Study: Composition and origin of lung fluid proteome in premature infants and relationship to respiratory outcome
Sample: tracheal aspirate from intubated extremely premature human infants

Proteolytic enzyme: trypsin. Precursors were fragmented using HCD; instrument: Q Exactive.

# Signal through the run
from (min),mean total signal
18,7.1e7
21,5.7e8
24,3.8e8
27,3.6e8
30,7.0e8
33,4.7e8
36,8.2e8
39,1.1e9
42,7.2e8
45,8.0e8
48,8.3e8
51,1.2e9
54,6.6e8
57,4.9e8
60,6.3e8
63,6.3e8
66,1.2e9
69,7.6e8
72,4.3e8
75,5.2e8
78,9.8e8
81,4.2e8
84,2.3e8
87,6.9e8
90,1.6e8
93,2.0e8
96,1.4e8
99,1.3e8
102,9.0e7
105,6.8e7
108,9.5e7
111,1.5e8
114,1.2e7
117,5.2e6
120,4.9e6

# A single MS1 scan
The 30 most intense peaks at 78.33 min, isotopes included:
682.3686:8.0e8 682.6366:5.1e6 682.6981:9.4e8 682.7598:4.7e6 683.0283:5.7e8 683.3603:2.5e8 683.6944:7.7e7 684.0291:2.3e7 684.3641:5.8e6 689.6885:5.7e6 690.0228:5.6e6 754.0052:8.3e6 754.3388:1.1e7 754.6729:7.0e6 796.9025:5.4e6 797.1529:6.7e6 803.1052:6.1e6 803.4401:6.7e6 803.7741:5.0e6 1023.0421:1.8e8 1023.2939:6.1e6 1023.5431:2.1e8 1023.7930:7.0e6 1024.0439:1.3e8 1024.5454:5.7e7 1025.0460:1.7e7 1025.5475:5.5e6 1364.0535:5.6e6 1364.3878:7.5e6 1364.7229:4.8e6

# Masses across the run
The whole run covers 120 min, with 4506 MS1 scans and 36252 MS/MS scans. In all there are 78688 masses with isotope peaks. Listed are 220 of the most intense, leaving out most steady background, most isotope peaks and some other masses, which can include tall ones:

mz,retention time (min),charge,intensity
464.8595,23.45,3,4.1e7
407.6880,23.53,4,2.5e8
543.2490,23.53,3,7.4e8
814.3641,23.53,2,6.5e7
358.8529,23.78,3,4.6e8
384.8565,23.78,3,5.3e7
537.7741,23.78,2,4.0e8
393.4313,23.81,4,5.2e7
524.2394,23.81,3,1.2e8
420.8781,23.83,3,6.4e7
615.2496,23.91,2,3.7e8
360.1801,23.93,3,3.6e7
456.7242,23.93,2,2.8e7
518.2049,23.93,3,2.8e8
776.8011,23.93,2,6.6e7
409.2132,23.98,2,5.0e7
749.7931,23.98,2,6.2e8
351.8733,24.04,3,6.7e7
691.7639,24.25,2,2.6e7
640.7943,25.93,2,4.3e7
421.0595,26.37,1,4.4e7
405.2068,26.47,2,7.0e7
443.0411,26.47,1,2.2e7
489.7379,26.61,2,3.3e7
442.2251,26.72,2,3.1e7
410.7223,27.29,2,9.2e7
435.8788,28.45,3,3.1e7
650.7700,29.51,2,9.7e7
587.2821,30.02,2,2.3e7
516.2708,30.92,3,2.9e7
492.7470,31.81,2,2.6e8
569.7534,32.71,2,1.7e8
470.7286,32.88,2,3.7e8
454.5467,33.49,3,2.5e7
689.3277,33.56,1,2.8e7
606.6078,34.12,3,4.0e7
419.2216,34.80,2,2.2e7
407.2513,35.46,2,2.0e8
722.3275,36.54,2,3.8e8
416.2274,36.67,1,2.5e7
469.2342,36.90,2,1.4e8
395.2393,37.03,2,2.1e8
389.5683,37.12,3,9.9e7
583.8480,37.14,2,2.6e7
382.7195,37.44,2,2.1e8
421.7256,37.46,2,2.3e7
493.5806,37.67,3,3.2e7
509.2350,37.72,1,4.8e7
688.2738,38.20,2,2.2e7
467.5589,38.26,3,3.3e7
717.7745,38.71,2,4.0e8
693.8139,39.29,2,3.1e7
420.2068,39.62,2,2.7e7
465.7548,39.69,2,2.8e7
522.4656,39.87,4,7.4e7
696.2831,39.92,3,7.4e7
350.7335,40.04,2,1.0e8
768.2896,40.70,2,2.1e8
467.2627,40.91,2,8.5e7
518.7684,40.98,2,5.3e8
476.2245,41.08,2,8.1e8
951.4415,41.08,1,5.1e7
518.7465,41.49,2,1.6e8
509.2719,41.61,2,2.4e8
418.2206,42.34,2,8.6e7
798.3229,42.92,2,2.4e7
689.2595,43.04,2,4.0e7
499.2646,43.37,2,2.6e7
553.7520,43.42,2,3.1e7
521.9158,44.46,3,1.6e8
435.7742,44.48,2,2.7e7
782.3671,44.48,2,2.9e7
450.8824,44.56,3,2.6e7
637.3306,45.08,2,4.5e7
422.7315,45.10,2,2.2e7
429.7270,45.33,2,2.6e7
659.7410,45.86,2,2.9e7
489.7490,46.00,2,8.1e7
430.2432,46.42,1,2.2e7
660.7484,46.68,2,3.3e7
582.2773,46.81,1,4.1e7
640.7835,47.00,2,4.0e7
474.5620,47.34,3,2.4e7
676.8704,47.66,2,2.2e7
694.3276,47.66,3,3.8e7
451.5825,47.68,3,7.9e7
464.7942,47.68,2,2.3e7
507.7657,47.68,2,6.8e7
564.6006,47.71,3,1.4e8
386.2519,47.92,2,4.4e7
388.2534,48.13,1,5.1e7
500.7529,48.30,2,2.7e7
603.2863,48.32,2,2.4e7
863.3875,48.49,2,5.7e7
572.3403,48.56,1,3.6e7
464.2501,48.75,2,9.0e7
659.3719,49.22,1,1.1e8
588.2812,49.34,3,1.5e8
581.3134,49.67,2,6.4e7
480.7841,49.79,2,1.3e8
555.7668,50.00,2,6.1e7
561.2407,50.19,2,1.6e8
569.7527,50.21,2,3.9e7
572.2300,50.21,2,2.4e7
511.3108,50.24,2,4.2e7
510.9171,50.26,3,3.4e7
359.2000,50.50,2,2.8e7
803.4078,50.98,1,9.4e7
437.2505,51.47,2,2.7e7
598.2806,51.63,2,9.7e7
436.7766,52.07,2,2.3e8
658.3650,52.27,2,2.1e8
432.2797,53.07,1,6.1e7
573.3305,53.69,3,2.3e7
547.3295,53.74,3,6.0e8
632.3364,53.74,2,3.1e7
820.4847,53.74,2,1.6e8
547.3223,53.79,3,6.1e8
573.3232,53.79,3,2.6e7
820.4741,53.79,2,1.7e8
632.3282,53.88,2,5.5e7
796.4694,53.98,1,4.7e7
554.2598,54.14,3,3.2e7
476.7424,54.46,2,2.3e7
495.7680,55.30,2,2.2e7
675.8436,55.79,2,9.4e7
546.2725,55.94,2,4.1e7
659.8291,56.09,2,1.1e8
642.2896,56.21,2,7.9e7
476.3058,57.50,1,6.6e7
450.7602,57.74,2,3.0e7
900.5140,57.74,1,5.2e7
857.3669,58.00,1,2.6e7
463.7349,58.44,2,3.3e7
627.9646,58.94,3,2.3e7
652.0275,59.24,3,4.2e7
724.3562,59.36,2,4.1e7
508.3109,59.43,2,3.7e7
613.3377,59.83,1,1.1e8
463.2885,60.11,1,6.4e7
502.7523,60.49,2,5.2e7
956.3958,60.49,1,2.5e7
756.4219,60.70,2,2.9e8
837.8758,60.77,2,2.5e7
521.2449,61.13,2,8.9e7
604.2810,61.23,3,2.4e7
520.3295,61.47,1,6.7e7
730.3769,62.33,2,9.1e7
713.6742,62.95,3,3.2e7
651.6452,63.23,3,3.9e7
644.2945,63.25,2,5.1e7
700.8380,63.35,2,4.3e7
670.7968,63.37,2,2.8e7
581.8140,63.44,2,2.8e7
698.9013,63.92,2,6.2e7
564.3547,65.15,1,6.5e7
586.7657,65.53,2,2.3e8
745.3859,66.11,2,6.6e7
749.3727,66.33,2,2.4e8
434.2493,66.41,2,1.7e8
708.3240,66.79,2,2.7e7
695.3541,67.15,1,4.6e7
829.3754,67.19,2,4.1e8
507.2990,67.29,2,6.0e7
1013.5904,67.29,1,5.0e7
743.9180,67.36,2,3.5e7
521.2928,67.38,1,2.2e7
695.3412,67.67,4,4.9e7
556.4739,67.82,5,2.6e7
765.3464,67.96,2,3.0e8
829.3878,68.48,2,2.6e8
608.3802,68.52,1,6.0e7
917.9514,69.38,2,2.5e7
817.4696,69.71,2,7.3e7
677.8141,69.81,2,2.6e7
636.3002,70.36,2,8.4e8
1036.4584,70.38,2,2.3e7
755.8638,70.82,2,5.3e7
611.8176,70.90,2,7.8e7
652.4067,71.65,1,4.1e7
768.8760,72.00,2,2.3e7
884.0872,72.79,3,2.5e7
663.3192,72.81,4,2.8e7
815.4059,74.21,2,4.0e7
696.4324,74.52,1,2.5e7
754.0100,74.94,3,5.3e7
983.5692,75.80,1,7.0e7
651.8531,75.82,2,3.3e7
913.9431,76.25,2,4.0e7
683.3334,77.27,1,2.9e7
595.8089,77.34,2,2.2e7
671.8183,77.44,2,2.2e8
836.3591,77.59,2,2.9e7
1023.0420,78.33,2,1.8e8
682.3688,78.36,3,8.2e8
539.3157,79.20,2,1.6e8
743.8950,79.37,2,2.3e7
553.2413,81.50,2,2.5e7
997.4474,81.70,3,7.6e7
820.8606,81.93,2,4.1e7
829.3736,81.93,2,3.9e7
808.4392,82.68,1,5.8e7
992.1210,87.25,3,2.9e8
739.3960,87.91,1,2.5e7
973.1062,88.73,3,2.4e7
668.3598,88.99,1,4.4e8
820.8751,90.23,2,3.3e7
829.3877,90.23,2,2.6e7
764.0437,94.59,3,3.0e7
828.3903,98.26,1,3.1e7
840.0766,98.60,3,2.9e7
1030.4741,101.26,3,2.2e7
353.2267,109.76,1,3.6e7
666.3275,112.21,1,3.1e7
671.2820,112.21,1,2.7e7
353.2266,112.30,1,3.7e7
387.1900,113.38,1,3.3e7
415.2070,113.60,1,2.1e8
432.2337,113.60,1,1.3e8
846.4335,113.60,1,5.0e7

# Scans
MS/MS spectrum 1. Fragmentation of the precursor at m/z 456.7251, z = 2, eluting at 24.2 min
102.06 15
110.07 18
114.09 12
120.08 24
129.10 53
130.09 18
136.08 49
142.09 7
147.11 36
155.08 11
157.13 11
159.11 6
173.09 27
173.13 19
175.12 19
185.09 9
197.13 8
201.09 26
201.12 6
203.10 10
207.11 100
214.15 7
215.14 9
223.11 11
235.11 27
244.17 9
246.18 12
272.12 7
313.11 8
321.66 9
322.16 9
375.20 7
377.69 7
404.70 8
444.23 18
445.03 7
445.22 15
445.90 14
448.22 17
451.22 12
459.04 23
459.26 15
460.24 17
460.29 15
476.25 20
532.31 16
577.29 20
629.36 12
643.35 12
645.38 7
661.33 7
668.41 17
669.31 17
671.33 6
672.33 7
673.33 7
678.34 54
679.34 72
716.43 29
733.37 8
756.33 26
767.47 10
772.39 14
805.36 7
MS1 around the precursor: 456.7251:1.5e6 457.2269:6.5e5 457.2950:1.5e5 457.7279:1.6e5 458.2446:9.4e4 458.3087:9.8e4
Peak annotations: 175.12 (y1+ +R) | 375.20 (y3+ +AE) | 476.25 (y4+ +T) | 577.29 (y5+ +T) | 678.34 (y6+ +T) | 235.11 (b2+ +SF) | 207.11 (a2+) | 451.22 (internal-FTTT) | 102.06 (immonium E) | 120.08 (immonium F)
Top hit: SFTTTAER, probability 99%
Source protein: Actin, cytoplasmic 1 (ACTB, P60709) (or a close relative)

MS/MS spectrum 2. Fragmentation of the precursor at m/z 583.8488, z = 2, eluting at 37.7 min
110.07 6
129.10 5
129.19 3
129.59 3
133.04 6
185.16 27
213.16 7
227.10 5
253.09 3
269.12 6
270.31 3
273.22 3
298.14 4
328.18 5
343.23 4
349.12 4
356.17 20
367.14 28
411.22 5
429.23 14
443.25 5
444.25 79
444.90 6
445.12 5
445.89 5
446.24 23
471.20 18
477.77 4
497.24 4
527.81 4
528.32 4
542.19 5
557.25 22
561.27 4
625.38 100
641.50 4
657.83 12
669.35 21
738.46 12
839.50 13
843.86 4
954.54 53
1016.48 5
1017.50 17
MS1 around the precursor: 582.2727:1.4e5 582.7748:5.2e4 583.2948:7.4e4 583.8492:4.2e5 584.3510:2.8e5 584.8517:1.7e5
Peak annotations: 528.32 (y4+) | 625.38 (y5+ +P) | 738.46 (y6+ +L) | 839.50 (y7+ +T) | 954.54 (y8+ +D) | 477.77 (y8++) | 213.16 (b2+ +LV) | 328.18 (b3+ +D) | 429.23 (b4+ +T) | 411.22 (b4-H2O+) | 185.16 (a2+)
Top hit: LVDTLPQKPR, probability 99%
Source protein: Uteroglobin (SCGB1A1, P11684)

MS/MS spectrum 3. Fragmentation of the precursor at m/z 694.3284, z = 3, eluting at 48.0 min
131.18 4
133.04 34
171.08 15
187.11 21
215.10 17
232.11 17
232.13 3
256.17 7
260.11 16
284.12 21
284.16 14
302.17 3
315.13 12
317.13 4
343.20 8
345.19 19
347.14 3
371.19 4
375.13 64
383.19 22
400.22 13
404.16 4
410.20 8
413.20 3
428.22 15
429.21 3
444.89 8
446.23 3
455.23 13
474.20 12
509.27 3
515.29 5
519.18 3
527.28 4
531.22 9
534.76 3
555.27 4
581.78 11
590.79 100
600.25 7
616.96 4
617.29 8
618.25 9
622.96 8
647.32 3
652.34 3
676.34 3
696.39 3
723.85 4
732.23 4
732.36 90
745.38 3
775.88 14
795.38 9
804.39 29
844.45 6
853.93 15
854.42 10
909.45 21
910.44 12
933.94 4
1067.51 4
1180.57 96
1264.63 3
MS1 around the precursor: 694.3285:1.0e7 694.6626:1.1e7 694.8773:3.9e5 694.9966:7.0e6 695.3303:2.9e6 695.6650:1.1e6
Peak annotations: 345.19 (y3+ +P[Oxidation]GR) | 515.29 (y5+ +GL) | 652.34 (y6+ +H) | 909.45 (y9+ +P[Oxidation]GS) | 455.23 (y9++) | 1180.57 (y12+ +P[Oxidation]GT) | 590.79 (y12++) | 647.32 (y13++ +I) | 732.36 (y15++ +P[Oxidation]G) | 775.88 (y16++ +S) | 804.39 (y17++ +G) | 853.93 (y18++ +V) | 933.94 (y19++ +C[Carbamidomethyl]) | 622.96 (y19+++) | 215.10 (b2+ +DV) | 375.13 (b3+ +C[Carbamidomethyl]) | 474.20 (b4+ +V) | 531.22 (b5+ +G) | 618.25 (b6+ +S) | 581.78 (y12-H2O++) | 723.85 (y15-NH3++) | 795.38 (y17-H2O++) | 600.25 (b6-H2O+) | 187.11 (a2+) | 347.14 (a3+) | 171.08 (internal-P[Oxidation]G) | 232.11 (internal-VC[Carbamidomethyl]-CO) | 260.11 (internal-VC[Carbamidomethyl]) | 284.16 (internal-P[Oxidation]GI) | 315.13 (internal-GSP[Oxidation]G) | 317.13 (internal-C[Carbamidomethyl]VG) | 371.19 (internal-SP[Oxidation]GI) | 404.16 (internal-C[Carbamidomethyl]VGS) | 555.27 (internal-P[Oxidation]GIP[Oxidation]GT) | 133.04 (immonium C(cam))
Top hit: DVC[Carbamidomethyl]VGSP[Oxidation]GIP[Oxidation]GTP[Oxidation]GSHGLP[Oxidation]GR, probability 70%; none of these, probability 30%
Source protein: Pulmonary surfactant-associated protein A1 (SFTPA1, Q8IWL2) (or a close relative), if the peptide is right

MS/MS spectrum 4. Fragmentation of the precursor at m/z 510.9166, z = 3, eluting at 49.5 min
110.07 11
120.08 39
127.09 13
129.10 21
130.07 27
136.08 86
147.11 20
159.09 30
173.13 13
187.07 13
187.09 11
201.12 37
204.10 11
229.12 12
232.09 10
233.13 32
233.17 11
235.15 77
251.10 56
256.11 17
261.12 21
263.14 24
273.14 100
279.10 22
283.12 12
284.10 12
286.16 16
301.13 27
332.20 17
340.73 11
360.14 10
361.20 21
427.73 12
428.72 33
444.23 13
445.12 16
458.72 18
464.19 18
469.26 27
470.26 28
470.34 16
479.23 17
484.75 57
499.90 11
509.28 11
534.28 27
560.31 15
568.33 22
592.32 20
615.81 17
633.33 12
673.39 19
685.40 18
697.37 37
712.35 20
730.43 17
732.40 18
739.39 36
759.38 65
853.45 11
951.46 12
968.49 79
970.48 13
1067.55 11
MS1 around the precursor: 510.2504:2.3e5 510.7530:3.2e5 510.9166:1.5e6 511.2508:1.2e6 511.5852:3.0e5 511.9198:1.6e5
Peak annotations: 147.11 (y1+ +K) | 332.20 (y3+ +NA) | 469.26 (y4+ +H) | 568.33 (y5+ +V) | 697.37 (y6+ +E) | 853.45 (y8+ +GV) | 968.49 (y9+ +D) | 484.75 (y9++) | 1067.55 (y10+ +V) | 534.28 (y10++) | 615.81 (y11++ +Y) | 301.13 (b2+ +NW) | 464.19 (b3+ +Y) | 129.10 (y1-H2O+) | 201.12 (y2-NH3+) | 951.46 (y9-NH3+) | 283.12 (b2-H2O+) | 284.10 (b2-NH3+) | 273.14 (a2+) | 229.12 (internal-VE) | 235.15 (internal-YV-CO) | 263.14 (internal-YV) | 110.07 (immonium H) | 136.08 (immonium Y) | 159.09 (immonium W)
Top hit: NWYVDGVEVHNAK, probability 99%
Source protein: Immunoglobulin gamma-1 heavy chain (P0DOX5) (or a close relative)

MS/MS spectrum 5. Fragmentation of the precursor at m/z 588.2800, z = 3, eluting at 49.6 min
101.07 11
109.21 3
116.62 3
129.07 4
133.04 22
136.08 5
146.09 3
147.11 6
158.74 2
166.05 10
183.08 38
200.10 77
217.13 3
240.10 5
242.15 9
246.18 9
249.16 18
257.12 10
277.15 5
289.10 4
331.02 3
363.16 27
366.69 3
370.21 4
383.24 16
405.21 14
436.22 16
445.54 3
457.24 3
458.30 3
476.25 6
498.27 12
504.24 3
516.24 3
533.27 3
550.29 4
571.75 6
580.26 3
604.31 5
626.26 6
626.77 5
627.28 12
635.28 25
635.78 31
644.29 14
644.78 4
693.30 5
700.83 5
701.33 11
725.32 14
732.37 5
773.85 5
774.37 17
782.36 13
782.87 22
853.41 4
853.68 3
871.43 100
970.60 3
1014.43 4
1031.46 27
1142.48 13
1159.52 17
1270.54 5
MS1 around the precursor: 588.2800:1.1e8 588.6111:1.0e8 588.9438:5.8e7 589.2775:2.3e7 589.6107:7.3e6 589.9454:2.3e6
Peak annotations: 147.11 (y1+ +K) | 246.18 (y2+ +V) | 383.24 (y3+ +H) | 498.27 (y4+ +D) | 774.37 (y6+ +FE) | 871.43 (y7+ +P) | 436.22 (y7++) | 1031.46 (y8+ +C[Carbamidomethyl]) | 516.24 (y8++) | 1159.52 (y9+ +Q) | 580.26 (y9++) | 644.29 (y10++ +Q) | 700.83 (y11++ +L) | 782.36 (y12++ +Y) | 200.10 (b2+ +AQ) | 363.16 (b3+ +Y) | 476.25 (b4+ +L) | 604.31 (b5+ +Q) | 732.37 (b6+ +Q) | 853.41 (y7-H2O+) | 1014.43 (y8-NH3+) | 1142.48 (y9-NH3+) | 571.75 (y9-NH3++) | 1270.54 (y10-NH3+) | 635.28 (y10-H2O++) | 635.78 (y10-NH3++) | 773.85 (y12-NH3++) | 183.08 (b2-NH3+) | 242.15 (internal-LQ) | 249.16 (internal-YL-CO) | 257.12 (internal-QQ) | 277.15 (internal-YL) | 289.10 (internal-QC[Carbamidomethyl]) | 370.21 (internal-LQQ) | 405.21 (internal-QYL) | 533.27 (internal-QYLQ) | 626.26 (internal-PFEDH) | 101.07 (immonium Q) | 133.04 (immonium C(cam)) | 136.08 (immonium Y)
Top hit: AQYLQQC[Carbamidomethyl]PFEDHVK, probability 99%
Source protein: Albumin (ALB, P02768)

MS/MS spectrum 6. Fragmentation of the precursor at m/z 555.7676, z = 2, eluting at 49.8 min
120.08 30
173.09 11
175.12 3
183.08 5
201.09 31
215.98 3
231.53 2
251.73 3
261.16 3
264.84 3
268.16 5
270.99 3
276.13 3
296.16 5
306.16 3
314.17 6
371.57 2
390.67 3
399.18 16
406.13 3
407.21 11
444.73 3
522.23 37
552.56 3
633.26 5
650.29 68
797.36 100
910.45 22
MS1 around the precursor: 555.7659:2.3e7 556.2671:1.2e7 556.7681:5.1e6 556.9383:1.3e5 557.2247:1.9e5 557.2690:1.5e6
Peak annotations: 175.12 (y1+ +R) | 306.16 (y2+ +M) | 407.21 (y3+ +T) | 522.23 (y4+ +D) | 650.29 (y5+ +Q) | 797.36 (y6+ +F) | 399.18 (y6++) | 910.45 (y7+ +I) | 201.09 (b2+ +EA) | 314.17 (b3+ +I) | 633.26 (y5-NH3+) | 390.67 (y6-NH3++) | 183.08 (b2-H2O+) | 296.16 (b3-H2O+) | 173.09 (a2+) | 261.16 (internal-IF) | 276.13 (internal-FQ) | 120.08 (immonium F)
Top hit: EAIFQDTMR, probability 99%
Source protein: Pulmonary surfactant-associated protein B (SFTPB, P07988)

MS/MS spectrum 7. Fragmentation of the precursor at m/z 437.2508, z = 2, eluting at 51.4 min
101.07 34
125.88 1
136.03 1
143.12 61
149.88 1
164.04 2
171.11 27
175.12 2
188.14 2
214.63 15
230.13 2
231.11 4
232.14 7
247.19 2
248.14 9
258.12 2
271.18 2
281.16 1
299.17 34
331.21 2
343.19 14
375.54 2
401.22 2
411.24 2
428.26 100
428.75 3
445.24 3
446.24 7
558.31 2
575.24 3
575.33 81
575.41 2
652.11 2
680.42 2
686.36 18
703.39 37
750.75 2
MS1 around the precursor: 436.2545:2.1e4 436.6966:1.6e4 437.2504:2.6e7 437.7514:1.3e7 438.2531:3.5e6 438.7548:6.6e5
Peak annotations: 175.12 (y1+ +R) | 232.14 (y2+ +G) | 575.33 (y5+ +VLM) | 703.39 (y6+ +Q) | 171.11 (b2+ +GL) | 299.17 (b3+ +Q) | 558.31 (y5-NH3+) | 686.36 (y6-NH3+) | 281.16 (b3-H2O+) | 143.12 (a2+) | 271.18 (a3+) | 101.07 (immonium Q)
Top hit: GLQVLMGR, probability 90%
Source protein: Cytoplasmic FMR1-interacting protein 1 (CYFIP1, Q7L576) (or a close relative)

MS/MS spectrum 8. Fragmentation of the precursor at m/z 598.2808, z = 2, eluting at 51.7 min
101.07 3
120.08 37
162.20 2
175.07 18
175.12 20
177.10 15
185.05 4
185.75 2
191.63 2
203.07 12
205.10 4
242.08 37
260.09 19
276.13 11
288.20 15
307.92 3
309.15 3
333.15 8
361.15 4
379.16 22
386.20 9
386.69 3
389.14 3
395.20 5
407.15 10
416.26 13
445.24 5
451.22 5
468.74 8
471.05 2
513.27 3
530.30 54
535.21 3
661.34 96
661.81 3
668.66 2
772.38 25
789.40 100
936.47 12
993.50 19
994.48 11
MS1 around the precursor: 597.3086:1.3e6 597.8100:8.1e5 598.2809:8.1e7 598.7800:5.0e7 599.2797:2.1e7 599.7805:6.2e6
Peak annotations: 175.12 (y1+ +R) | 288.20 (y2+ +L) | 416.26 (y3+ +Q) | 530.30 (y4+ +N) | 661.34 (y5+ +M) | 789.40 (y6+ +Q) | 395.20 (y6++) | 936.47 (y7+ +F) | 468.74 (y7++) | 993.50 (y8+ +G) | 203.07 (b2+ +DS) | 260.09 (b3+ +G) | 407.15 (b4+ +F) | 535.21 (b5+ +Q) | 513.27 (y4-NH3+) | 772.38 (y6-NH3+) | 386.69 (y6-NH3++) | 185.05 (b2-H2O+) | 242.08 (b3-H2O+) | 389.14 (b4-H2O+) | 175.07 (a2+) | 379.16 (a4+) | 177.10 (internal-GF-CO) | 205.10 (internal-GF) | 276.13 (internal-FQ) | 333.15 (internal-GFQ) | 101.07 (immonium Q) | 120.08 (immonium F)
Top hit: DSGFQMNQLR, probability 99%
Source protein: Serotransferrin (TF, P02787)

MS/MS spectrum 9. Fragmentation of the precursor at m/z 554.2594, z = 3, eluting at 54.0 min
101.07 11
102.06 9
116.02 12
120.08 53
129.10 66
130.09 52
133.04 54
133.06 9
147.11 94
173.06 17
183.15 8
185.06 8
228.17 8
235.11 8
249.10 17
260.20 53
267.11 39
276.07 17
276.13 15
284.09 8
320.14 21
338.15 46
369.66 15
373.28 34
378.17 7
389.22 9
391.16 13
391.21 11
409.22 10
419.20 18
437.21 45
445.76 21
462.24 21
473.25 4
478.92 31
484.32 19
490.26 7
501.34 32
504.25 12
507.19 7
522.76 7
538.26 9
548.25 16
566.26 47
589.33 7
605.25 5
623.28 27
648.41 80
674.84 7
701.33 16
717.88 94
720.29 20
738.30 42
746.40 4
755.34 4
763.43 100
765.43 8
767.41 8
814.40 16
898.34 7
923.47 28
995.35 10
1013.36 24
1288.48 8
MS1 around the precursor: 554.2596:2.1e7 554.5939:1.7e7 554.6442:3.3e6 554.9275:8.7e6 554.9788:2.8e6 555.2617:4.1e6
Peak annotations: 147.11 (y1+ +K) | 260.20 (y2+ +L) | 373.28 (y3+ +L) | 501.34 (y4+ +Q) | 648.41 (y5+ +F) | 763.43 (y6+ +D) | 923.47 (y7+ +C[Carbamidomethyl]) | 462.24 (y7++) | 267.11 (b2+ +EH) | 338.15 (b3+ +A) | 437.21 (b4+ +V) | 566.26 (b5+ +E) | 623.28 (b6+ +G) | 738.30 (b7+ +D) | 369.66 (b7++) | 898.34 (b8+ +C[Carbamidomethyl]) | 1013.36 (b9+ +D) | 507.19 (b9++) | 1288.48 (b11+ +FQ) | 129.10 (y1-H2O+) | 130.09 (y1-NH3+) | 484.32 (y4-NH3+) | 746.40 (y6-NH3+) | 249.10 (b2-H2O+) | 320.14 (b3-H2O+) | 419.20 (b4-H2O+) | 720.29 (b7-H2O+) | 995.35 (b9-H2O+) | 102.06 (a1+) | 409.22 (a4+) | 538.26 (a5+) | 173.06 (internal-GD) | 276.07 (internal-DC[Carbamidomethyl]) | 276.13 (internal-FQ) | 389.22 (internal-FQL) | 391.16 (internal-DFQ) | 504.25 (internal-DFQL) | 101.07 (immonium Q) | 120.08 (immonium F) | 133.04 (immonium C(cam))
Top hit: EHAVEGDC[Carbamidomethyl]DFQLLK, probability 99%
Source protein: Alpha-2-HS-glycoprotein (AHSG, P02765)

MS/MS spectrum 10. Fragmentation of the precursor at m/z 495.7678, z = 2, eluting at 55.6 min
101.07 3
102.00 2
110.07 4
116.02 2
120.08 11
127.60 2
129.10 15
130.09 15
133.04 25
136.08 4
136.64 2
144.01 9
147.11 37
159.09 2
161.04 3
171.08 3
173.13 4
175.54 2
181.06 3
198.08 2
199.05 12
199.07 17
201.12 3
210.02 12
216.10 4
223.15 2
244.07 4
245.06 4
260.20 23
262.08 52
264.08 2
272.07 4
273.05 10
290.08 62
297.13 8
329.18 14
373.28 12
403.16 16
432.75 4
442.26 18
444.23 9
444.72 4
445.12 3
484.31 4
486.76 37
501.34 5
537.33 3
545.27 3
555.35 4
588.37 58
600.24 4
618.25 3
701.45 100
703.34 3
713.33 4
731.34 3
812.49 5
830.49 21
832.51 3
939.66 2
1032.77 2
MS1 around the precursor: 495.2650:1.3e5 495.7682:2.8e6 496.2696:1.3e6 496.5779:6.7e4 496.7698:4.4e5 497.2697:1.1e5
Peak annotations: 147.11 (y1+ +K) | 260.20 (y2+ +L) | 373.28 (y3+ +L) | 501.34 (y4+ +Q) | 588.37 (y5+ +S) | 701.45 (y6+ +L) | 830.49 (y7+ +E) | 290.08 (b2+ +C[Carbamidomethyl]E) | 403.16 (b3+ +L) | 618.25 (b5+ +SQ) | 731.34 (b6+ +L) | 129.10 (y1-H2O+) | 130.09 (y1-NH3+) | 484.31 (y4-NH3+) | 812.49 (y7-H2O+) | 272.07 (b2-H2O+) | 600.24 (b5-H2O+) | 713.33 (b6-H2O+) | 133.04 (a1+) | 262.08 (a2+) | 703.34 (a6+) | 486.76 (p-H2O++) | 173.13 (internal-LS-CO) | 198.08 (internal-SQ-H2O) | 201.12 (internal-LS) | 216.10 (internal-SQ) | 329.18 (internal-LSQ) | 442.26 (internal-LSQL) | 101.07 (immonium Q)
Top hit: C[Carbamidomethyl]ELSQLLK, probability 99%
Source protein: Alpha-lactalbumin (LALBA, P00709)

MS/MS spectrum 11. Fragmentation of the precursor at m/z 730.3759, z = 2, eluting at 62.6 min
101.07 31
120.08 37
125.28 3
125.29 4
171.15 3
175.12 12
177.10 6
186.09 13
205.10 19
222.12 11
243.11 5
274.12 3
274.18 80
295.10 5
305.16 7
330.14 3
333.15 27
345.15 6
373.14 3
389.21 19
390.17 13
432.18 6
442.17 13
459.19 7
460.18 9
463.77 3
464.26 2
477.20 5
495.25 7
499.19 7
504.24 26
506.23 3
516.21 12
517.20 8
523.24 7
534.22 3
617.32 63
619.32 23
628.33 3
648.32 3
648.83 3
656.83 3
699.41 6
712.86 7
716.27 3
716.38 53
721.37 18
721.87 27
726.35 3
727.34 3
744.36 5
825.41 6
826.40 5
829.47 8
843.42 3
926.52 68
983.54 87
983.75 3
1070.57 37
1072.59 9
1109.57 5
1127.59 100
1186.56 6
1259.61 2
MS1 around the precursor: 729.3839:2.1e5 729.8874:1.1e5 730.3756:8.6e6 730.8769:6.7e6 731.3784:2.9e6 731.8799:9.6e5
Peak annotations: 175.12 (y1+ +R) | 274.18 (y2+ +V) | 389.21 (y3+ +D) | 504.24 (y4+ +D) | 617.32 (y5+ +L) | 716.38 (y6+ +V) | 829.47 (y7+ +I) | 926.52 (y8+ +P) | 463.77 (y8++) | 983.54 (y9+ +G) | 1070.57 (y10+ +S) | 1127.59 (y11+ +G) | 628.33 (y12++ +Q) | 205.10 (b2+ +FG) | 333.15 (b3+ +Q) | 390.17 (b4+ +G) | 477.20 (b5+ +S) | 534.22 (b6+ +G) | 744.36 (b8+ +PI) | 843.42 (b9+ +V) | 1186.56 (b12+ +LDD) | 1109.57 (y11-H2O+) | 619.32 (y12-H2O++) | 648.32 (y13-NH3++) | 373.14 (b4-NH3+) | 459.19 (b5-H2O+) | 460.18 (b5-NH3+) | 516.21 (b6-H2O+) | 726.35 (b8-H2O+) | 727.34 (b8-NH3+) | 825.41 (b9-H2O+) | 826.40 (b9-NH3+) | 177.10 (a2+) | 305.16 (a3+) | 506.23 (a6+) | 721.37 (p-H2O++) | 186.09 (internal-GQ) | 243.11 (internal-GQG) | 330.14 (internal-GQGS) | 101.07 (immonium Q) | 120.08 (immonium F) | 721.87 (p-H2O++ isotope)
Top hit: FGQGSGPIVLDDVR, probability 99%
Source protein: Scavenger receptor cysteine-rich domain-containing protein DMBT1 (DMBT1, Q9UGM3)

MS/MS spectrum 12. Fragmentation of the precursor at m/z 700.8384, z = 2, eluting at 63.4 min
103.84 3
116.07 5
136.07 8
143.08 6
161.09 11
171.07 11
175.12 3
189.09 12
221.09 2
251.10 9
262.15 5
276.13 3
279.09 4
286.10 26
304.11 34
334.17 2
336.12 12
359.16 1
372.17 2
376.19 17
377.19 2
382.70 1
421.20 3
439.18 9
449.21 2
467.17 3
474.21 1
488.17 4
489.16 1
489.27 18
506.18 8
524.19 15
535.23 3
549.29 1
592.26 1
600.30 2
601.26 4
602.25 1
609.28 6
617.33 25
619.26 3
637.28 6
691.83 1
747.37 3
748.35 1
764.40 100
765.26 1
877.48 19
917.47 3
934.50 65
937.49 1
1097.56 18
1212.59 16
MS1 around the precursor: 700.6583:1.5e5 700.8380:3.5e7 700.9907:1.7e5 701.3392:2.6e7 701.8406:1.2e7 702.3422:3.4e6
Peak annotations: 175.12 (y1+ +R) | 262.15 (y2+ +S) | 376.19 (y3+ +N) | 489.27 (y4+ +I) | 617.33 (y5+ +Q) | 764.40 (y6+ +F) | 382.70 (y6++) | 877.48 (y7+ +I) | 934.50 (y8+ +G) | 1097.56 (y9+ +Y) | 549.29 (y9++) | 1212.59 (y10+ +D) | 189.09 (b2+ +ST) | 304.11 (b3+ +D) | 467.17 (b4+ +Y) | 524.19 (b5+ +G) | 637.28 (b6+ +I) | 359.16 (y3-NH3+) | 600.30 (y5-NH3+) | 747.37 (y6-NH3+) | 917.47 (y8-NH3+) | 171.07 (b2-H2O+) | 286.10 (b3-H2O+) | 506.18 (b5-H2O+) | 619.26 (b6-H2O+) | 161.09 (a2+) | 439.18 (a4+) | 609.28 (a6+) | 691.83 (p-H2O++) | 221.09 (internal-YG) | 251.10 (internal-DY-CO) | 276.13 (internal-FQ) | 279.09 (internal-DY) | 334.17 (internal-YGI) | 336.12 (internal-DYG) | 136.07 (immonium Y)
Top hit: STDYGIFQINSR, probability 99%
Source protein: Lysozyme C (LYZ, P61626)

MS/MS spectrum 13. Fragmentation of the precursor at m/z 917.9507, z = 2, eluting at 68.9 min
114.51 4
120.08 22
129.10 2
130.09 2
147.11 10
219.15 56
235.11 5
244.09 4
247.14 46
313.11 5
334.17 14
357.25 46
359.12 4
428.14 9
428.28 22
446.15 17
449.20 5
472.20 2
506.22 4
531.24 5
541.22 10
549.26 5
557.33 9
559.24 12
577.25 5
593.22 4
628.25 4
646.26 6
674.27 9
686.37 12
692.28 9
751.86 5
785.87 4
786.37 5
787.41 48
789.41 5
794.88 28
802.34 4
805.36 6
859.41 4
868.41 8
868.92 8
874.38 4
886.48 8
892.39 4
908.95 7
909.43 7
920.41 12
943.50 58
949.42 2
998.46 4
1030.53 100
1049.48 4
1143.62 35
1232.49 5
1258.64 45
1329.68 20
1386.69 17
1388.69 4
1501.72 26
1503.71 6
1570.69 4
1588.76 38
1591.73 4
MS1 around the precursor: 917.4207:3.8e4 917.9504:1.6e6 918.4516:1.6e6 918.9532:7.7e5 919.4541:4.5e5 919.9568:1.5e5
Peak annotations: 147.11 (y1+ +K) | 357.25 (y3+ +PL) | 428.28 (y4+ +A) | 557.33 (y5+ +E) | 686.37 (y6+ +E) | 787.41 (y7+ +T) | 886.48 (y8+ +V) | 943.50 (y9+ +G) | 1030.53 (y10+ +S) | 1143.62 (y11+ +L) | 1258.64 (y12+ +D) | 1329.68 (y13+ +A) | 1386.69 (y14+ +G) | 1501.72 (y15+ +N[Deamidated]) | 1588.76 (y16+ +S) | 794.88 (y16++) | 868.41 (y17++ +F) | 247.14 (b2+ +VF) | 334.17 (b3+ +S) | 449.20 (b4+ +N[Deamidated]) | 506.22 (b5+ +G) | 577.25 (b6+ +A) | 692.28 (b7+ +D) | 805.36 (b8+ +L) | 892.39 (b9+ +S) | 949.42 (b10+ +G) | 129.10 (y1-H2O+) | 130.09 (y1-NH3+) | 785.87 (y16-H2O++) | 786.37 (y16-NH3++) | 859.41 (y17-H2O++) | 559.24 (b6-H2O+) | 674.27 (b7-H2O+) | 874.38 (b9-H2O+) | 219.15 (a2+) | 549.26 (a6+) | 908.95 (p-H2O++) | 909.43 (p-NH3++) | 235.11 (internal-FS) | 244.09 (internal-N[Deamidated]GA) | 359.12 (internal-N[Deamidated]GAD) | 120.08 (immonium F)
Top hit: VFSN[Deamidated]GADLSGVTEEAPLK, probability 99%
Source protein: Alpha-1-antitrypsin (SERPINA1, P01009)

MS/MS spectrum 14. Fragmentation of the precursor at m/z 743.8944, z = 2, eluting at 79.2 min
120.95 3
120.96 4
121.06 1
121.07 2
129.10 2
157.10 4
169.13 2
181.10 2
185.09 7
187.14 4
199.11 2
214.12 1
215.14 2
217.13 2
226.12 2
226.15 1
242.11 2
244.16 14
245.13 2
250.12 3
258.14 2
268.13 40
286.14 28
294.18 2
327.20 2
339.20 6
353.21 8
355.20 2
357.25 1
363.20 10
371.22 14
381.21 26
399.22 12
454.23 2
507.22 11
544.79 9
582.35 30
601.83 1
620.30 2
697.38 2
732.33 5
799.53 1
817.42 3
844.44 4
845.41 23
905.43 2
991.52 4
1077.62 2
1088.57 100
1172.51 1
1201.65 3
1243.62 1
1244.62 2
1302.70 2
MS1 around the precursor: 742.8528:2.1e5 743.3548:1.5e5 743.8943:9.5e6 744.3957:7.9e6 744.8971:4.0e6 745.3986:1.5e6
Peak annotations: 244.16 (y2+ +PK) | 357.25 (y3+ +I) | 582.35 (y5+ +PQ) | 697.38 (y6+ +D) | 844.44 (y7+ +F) | 991.52 (y8+ +F) | 1088.57 (y9+ +P) | 544.79 (y9++) | 1201.65 (y10+ +I) | 1302.70 (y11+ +T) | 185.09 (b2+ +SP) | 286.14 (b3+ +T) | 399.22 (b4+ +I) | 905.43 (b8+) | 1243.62 (b11+ +PQI) | 129.10 (y1-H2O+) | 226.15 (y2-H2O+) | 268.13 (b3-H2O+) | 381.21 (b4-H2O+) | 157.10 (a2+) | 258.14 (a3+) | 371.22 (a4+) | 181.10 (internal-PT-H2O) | 187.14 (internal-TI-CO) | 199.11 (internal-PT) | 215.14 (internal-TI) | 217.13 (internal-PF-CO) | 226.12 (internal-PQ) | 245.13 (internal-PF) | 339.20 (internal-PQI) | 454.23 (internal-DPQI) | 507.22 (internal-PFFD) | 732.33 (internal-PFFDPQ) | 1244.62 (b11+ isotope)
Top hit: SPTIPFFDPQIPK, probability 99%
Source protein: Beta-casein (CSN2, P05814)

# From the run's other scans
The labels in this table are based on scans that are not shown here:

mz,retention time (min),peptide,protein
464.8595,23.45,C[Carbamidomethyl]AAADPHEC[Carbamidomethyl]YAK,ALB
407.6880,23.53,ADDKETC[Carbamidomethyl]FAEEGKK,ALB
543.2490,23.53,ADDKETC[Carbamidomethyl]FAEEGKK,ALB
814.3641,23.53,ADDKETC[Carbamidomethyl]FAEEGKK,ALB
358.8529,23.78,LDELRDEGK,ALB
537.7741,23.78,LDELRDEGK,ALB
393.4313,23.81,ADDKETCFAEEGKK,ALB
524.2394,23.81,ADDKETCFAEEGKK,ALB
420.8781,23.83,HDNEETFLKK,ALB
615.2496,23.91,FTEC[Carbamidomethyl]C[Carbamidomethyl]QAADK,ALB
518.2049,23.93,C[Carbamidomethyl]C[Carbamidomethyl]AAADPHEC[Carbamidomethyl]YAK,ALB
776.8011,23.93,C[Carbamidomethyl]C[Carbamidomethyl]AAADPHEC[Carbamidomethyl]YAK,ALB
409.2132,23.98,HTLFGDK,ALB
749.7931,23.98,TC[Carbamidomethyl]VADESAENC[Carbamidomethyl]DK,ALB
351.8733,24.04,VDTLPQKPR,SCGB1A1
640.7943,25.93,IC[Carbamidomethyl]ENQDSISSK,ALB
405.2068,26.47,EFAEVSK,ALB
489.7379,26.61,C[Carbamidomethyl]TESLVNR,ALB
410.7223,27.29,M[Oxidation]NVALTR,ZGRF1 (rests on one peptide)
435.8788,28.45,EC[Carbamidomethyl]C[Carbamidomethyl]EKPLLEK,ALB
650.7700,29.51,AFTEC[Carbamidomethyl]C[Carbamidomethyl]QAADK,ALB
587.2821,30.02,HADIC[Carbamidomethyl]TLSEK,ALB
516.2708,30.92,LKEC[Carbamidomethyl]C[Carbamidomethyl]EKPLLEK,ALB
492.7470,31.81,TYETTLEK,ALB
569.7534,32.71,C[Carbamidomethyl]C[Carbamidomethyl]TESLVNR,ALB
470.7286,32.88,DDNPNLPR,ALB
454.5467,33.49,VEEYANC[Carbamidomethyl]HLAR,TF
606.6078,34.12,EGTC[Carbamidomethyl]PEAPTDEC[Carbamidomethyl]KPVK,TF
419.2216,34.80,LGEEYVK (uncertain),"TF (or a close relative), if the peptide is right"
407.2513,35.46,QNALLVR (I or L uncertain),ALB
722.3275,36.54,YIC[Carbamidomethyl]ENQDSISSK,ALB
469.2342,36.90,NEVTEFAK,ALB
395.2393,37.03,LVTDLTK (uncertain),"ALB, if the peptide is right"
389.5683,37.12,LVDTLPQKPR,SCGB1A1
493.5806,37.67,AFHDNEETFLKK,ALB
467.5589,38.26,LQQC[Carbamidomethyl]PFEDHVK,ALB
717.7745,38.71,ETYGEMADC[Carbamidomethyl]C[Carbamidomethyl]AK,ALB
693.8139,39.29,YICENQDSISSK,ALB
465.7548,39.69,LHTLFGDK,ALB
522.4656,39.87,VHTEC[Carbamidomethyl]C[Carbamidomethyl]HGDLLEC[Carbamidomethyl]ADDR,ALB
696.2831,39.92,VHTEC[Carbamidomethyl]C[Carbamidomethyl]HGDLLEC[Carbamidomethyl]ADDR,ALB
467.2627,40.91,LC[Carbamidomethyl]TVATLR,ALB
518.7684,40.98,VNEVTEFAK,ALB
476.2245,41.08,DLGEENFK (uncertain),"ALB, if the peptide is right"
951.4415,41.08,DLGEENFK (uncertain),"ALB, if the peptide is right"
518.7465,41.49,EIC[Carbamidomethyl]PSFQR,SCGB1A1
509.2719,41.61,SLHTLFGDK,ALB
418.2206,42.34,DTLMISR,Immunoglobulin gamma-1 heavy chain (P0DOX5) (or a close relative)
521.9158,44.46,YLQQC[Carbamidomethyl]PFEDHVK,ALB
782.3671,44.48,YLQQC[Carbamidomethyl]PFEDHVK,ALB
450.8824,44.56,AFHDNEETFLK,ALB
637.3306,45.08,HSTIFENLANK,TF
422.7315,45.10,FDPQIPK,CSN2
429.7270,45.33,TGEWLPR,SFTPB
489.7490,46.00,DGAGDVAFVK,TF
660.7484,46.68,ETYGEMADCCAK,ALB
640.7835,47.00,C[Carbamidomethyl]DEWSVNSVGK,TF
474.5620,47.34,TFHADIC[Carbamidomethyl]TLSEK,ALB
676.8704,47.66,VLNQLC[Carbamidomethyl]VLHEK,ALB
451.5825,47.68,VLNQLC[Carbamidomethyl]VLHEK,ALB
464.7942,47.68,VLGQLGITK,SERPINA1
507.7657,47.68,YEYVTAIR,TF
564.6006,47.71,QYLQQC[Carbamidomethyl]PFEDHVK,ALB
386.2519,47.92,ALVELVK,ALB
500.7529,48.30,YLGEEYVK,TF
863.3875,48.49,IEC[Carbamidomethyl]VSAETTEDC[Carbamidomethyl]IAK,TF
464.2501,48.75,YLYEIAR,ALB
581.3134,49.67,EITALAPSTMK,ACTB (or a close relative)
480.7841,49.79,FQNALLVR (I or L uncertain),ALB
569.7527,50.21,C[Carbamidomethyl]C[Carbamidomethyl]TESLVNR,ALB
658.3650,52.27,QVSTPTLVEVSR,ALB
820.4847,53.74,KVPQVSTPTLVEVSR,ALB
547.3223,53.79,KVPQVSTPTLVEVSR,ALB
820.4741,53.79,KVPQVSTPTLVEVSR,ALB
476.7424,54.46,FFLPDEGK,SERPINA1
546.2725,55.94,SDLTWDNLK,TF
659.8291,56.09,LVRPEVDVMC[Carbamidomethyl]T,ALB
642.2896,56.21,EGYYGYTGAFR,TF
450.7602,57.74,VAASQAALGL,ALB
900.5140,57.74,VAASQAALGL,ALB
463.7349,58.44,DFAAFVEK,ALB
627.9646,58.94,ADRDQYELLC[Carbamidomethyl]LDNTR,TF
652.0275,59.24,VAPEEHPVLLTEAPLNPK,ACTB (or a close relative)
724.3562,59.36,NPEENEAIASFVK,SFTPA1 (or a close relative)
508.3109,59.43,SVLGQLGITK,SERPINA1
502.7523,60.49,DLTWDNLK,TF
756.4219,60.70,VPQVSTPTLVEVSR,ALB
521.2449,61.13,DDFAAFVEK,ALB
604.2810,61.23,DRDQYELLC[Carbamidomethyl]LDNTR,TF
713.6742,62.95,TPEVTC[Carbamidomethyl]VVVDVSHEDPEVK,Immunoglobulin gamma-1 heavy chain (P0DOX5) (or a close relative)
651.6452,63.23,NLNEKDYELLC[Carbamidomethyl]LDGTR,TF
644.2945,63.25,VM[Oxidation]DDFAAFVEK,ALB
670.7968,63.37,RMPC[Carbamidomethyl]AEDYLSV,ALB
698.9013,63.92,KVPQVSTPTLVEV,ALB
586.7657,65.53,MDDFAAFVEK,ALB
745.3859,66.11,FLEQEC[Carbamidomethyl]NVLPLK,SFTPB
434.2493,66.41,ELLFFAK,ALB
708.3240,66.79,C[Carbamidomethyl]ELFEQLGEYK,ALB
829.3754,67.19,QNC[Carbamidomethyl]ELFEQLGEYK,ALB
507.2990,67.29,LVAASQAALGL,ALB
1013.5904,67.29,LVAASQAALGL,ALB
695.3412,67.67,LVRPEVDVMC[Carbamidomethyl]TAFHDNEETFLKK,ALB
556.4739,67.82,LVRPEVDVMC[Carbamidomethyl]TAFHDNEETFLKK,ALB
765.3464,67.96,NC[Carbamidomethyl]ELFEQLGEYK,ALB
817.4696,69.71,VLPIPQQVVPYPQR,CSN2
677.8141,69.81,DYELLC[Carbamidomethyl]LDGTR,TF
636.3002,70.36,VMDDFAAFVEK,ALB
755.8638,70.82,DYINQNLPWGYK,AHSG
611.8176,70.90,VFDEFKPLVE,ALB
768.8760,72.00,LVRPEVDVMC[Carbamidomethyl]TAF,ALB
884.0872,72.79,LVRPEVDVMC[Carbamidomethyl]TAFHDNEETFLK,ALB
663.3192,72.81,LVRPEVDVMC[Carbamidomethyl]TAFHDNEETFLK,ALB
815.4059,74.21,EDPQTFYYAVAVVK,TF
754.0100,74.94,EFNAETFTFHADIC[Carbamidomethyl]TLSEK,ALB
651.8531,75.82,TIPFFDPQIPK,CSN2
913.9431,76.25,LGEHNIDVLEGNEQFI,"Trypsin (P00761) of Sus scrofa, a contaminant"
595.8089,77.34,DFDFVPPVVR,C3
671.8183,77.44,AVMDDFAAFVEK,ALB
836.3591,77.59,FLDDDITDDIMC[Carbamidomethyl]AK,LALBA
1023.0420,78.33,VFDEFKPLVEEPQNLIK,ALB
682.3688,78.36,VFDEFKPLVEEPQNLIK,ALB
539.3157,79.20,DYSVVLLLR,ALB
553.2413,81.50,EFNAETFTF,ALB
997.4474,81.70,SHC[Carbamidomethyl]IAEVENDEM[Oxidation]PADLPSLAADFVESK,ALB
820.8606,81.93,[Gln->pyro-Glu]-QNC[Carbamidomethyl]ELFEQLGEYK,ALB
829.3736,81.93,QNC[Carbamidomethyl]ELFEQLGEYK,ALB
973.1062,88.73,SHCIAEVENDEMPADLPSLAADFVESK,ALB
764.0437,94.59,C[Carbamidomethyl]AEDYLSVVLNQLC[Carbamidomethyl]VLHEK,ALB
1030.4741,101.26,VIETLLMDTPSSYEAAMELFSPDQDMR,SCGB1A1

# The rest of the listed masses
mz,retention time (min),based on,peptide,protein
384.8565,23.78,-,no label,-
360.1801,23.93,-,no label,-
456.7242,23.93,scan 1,SFTTTAER,ACTB (or a close relative)
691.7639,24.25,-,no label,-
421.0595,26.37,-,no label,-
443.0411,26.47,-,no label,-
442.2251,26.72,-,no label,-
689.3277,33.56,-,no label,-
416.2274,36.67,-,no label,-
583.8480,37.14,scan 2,LVDTLPQKPR,SCGB1A1
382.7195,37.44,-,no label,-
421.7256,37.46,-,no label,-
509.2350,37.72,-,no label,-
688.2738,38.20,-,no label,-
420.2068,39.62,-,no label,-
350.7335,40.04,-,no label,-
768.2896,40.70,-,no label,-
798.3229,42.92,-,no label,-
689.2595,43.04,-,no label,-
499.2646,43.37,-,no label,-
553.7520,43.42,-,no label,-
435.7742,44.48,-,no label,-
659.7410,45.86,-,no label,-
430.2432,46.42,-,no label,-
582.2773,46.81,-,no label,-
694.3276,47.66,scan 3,DVC[Carbamidomethyl]VGSP[Oxidation]GIP[Oxidation]GTP[Oxidation]GSHGLP[Oxidation]GR (uncertain),"SFTPA1 (or a close relative), if the peptide is right"
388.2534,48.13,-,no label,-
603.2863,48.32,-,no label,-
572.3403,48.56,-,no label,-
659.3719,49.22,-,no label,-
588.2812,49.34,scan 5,AQYLQQC[Carbamidomethyl]PFEDHVK,ALB
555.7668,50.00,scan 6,EAIFQDTMR,SFTPB
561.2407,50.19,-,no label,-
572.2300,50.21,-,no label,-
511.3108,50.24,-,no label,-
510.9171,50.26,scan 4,NWYVDGVEVHNAK,Immunoglobulin gamma-1 heavy chain (P0DOX5) (or a close relative)
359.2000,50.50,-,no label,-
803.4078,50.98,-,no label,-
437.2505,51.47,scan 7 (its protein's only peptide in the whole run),GLQVLMGR,CYFIP1 (or a close relative) (rests on one peptide)
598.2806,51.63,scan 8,DSGFQMNQLR,TF
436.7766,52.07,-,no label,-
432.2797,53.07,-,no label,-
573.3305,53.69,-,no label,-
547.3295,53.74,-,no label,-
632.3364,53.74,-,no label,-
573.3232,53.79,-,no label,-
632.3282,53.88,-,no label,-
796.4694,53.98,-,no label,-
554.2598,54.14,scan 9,EHAVEGDC[Carbamidomethyl]DFQLLK,AHSG
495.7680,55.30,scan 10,C[Carbamidomethyl]ELSQLLK,LALBA
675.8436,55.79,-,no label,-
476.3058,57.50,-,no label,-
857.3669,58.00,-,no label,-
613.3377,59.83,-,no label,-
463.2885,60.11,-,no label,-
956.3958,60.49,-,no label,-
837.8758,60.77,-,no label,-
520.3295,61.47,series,"probably a PEG-type polymer or detergent, one of a series with steps of C2H4O",-
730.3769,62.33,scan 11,FGQGSGPIVLDDVR,DMBT1
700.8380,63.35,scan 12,STDYGIFQINSR,LYZ
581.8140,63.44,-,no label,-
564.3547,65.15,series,"probably a PEG-type polymer or detergent, one of a series with steps of C2H4O",-
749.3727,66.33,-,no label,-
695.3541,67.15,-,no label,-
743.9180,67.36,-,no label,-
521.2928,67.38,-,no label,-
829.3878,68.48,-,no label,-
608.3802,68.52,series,"probably a PEG-type polymer or detergent, one of a series with steps of C2H4O",-
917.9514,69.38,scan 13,VFSN[Deamidated]GADLSGVTEEAPLK,SERPINA1
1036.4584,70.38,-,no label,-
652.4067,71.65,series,"probably a PEG-type polymer or detergent, one of a series with steps of C2H4O",-
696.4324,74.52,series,"probably a PEG-type polymer or detergent, one of a series with steps of C2H4O",-
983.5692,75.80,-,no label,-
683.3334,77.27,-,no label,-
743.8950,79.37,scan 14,SPTIPFFDPQIPK,CSN2
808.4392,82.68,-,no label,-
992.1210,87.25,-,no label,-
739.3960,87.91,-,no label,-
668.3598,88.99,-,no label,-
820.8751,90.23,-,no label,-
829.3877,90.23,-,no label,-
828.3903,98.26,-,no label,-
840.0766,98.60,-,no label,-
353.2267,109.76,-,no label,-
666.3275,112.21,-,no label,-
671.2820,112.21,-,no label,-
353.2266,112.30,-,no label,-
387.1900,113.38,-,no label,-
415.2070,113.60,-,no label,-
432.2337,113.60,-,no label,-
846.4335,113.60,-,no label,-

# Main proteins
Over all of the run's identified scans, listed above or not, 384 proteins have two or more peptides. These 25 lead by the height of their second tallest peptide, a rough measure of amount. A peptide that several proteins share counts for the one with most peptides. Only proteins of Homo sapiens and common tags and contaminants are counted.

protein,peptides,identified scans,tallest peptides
"Albumin (ALB, P02768)",284,3805,8.4e8 8.2e8 8.1e8
"Uteroglobin (SCGB1A1, P11684)",22,86,1.6e8 9.9e7 6.7e7
"Serotransferrin (TF, P02787)",121,721,9.7e7 8.3e7 8.1e7
"Pulmonary surfactant-associated protein B (SFTPB, P07988)",75,278,6.6e7 6.1e7 2.6e7
"Actin, cytoplasmic 1 (ACTB, P60709)",78,373,6.4e7 5.1e7 4.2e7
"Pulmonary surfactant-associated protein A1 (SFTPA1, Q8IWL2) (or a close relative)",30,147,5.5e7 4.1e7 3.8e7
Immunoglobulin gamma-1 heavy chain (P0DOX5),42,228,8.6e7 3.4e7 3.2e7
"Beta-casein (CSN2, P05814)",36,110,7.3e7 3.3e7 2.3e7
"Alpha-2-HS-glycoprotein (AHSG, P02765)",30,203,5.3e7 3.2e7 1.6e7
"Alpha-1-antitrypsin (SERPINA1, P01009)",63,299,3.7e7 2.5e7 2.3e7
"Alpha-lactalbumin (LALBA, P00709)",17,73,2.9e7 2.2e7 1.5e7
"Polymeric immunoglobulin receptor (PIGR, P01833)",67,265,2.0e7 1.9e7 1.8e7
"Lysozyme C (LYZ, P61626)",26,102,4.3e7 1.9e7 1.7e7
"Clusterin (CLU, P10909)",25,93,2.0e7 1.8e7 1.5e7
"Fibrinogen beta chain (FGB, P02675)",57,232,1.7e7 1.6e7 1.4e7
"Thymosin beta-4 (TMSB4X, P62328)",6,39,1.8e7 1.6e7 7.7e6
"Alpha-2-macroglobulin (A2M, P01023)",142,488,1.9e7 1.5e7 1.3e7
"Scavenger receptor cysteine-rich domain-containing protein DMBT1 (DMBT1, Q9UGM3)",39,108,9.1e7 1.5e7 1.3e7
"Apolipoprotein A-I (APOA1, P02647)",40,107,1.5e7 1.2e7 7.2e6
"Angiotensinogen (AGT, P01019)",33,82,1.6e7 1.2e7 7.0e6
"Trypsin (P00761, Sus scrofa), a common contaminant",21,74,4.0e7 1.2e7 7.8e6
"Alpha-1-acid glycoprotein 1 (ORM1, P02763)",16,58,1.5e7 1.2e7 1.0e7
"Complement C3 (C3, P01024)",195,666,2.2e7 1.1e7 8.8e6
"Fibrinogen alpha chain (FGA, P02671)",35,128,1.2e7 1.1e7 1.1e7
"Profilin-1 (PFN1, P07737)",13,33,1.1e7 1.0e7 3.7e6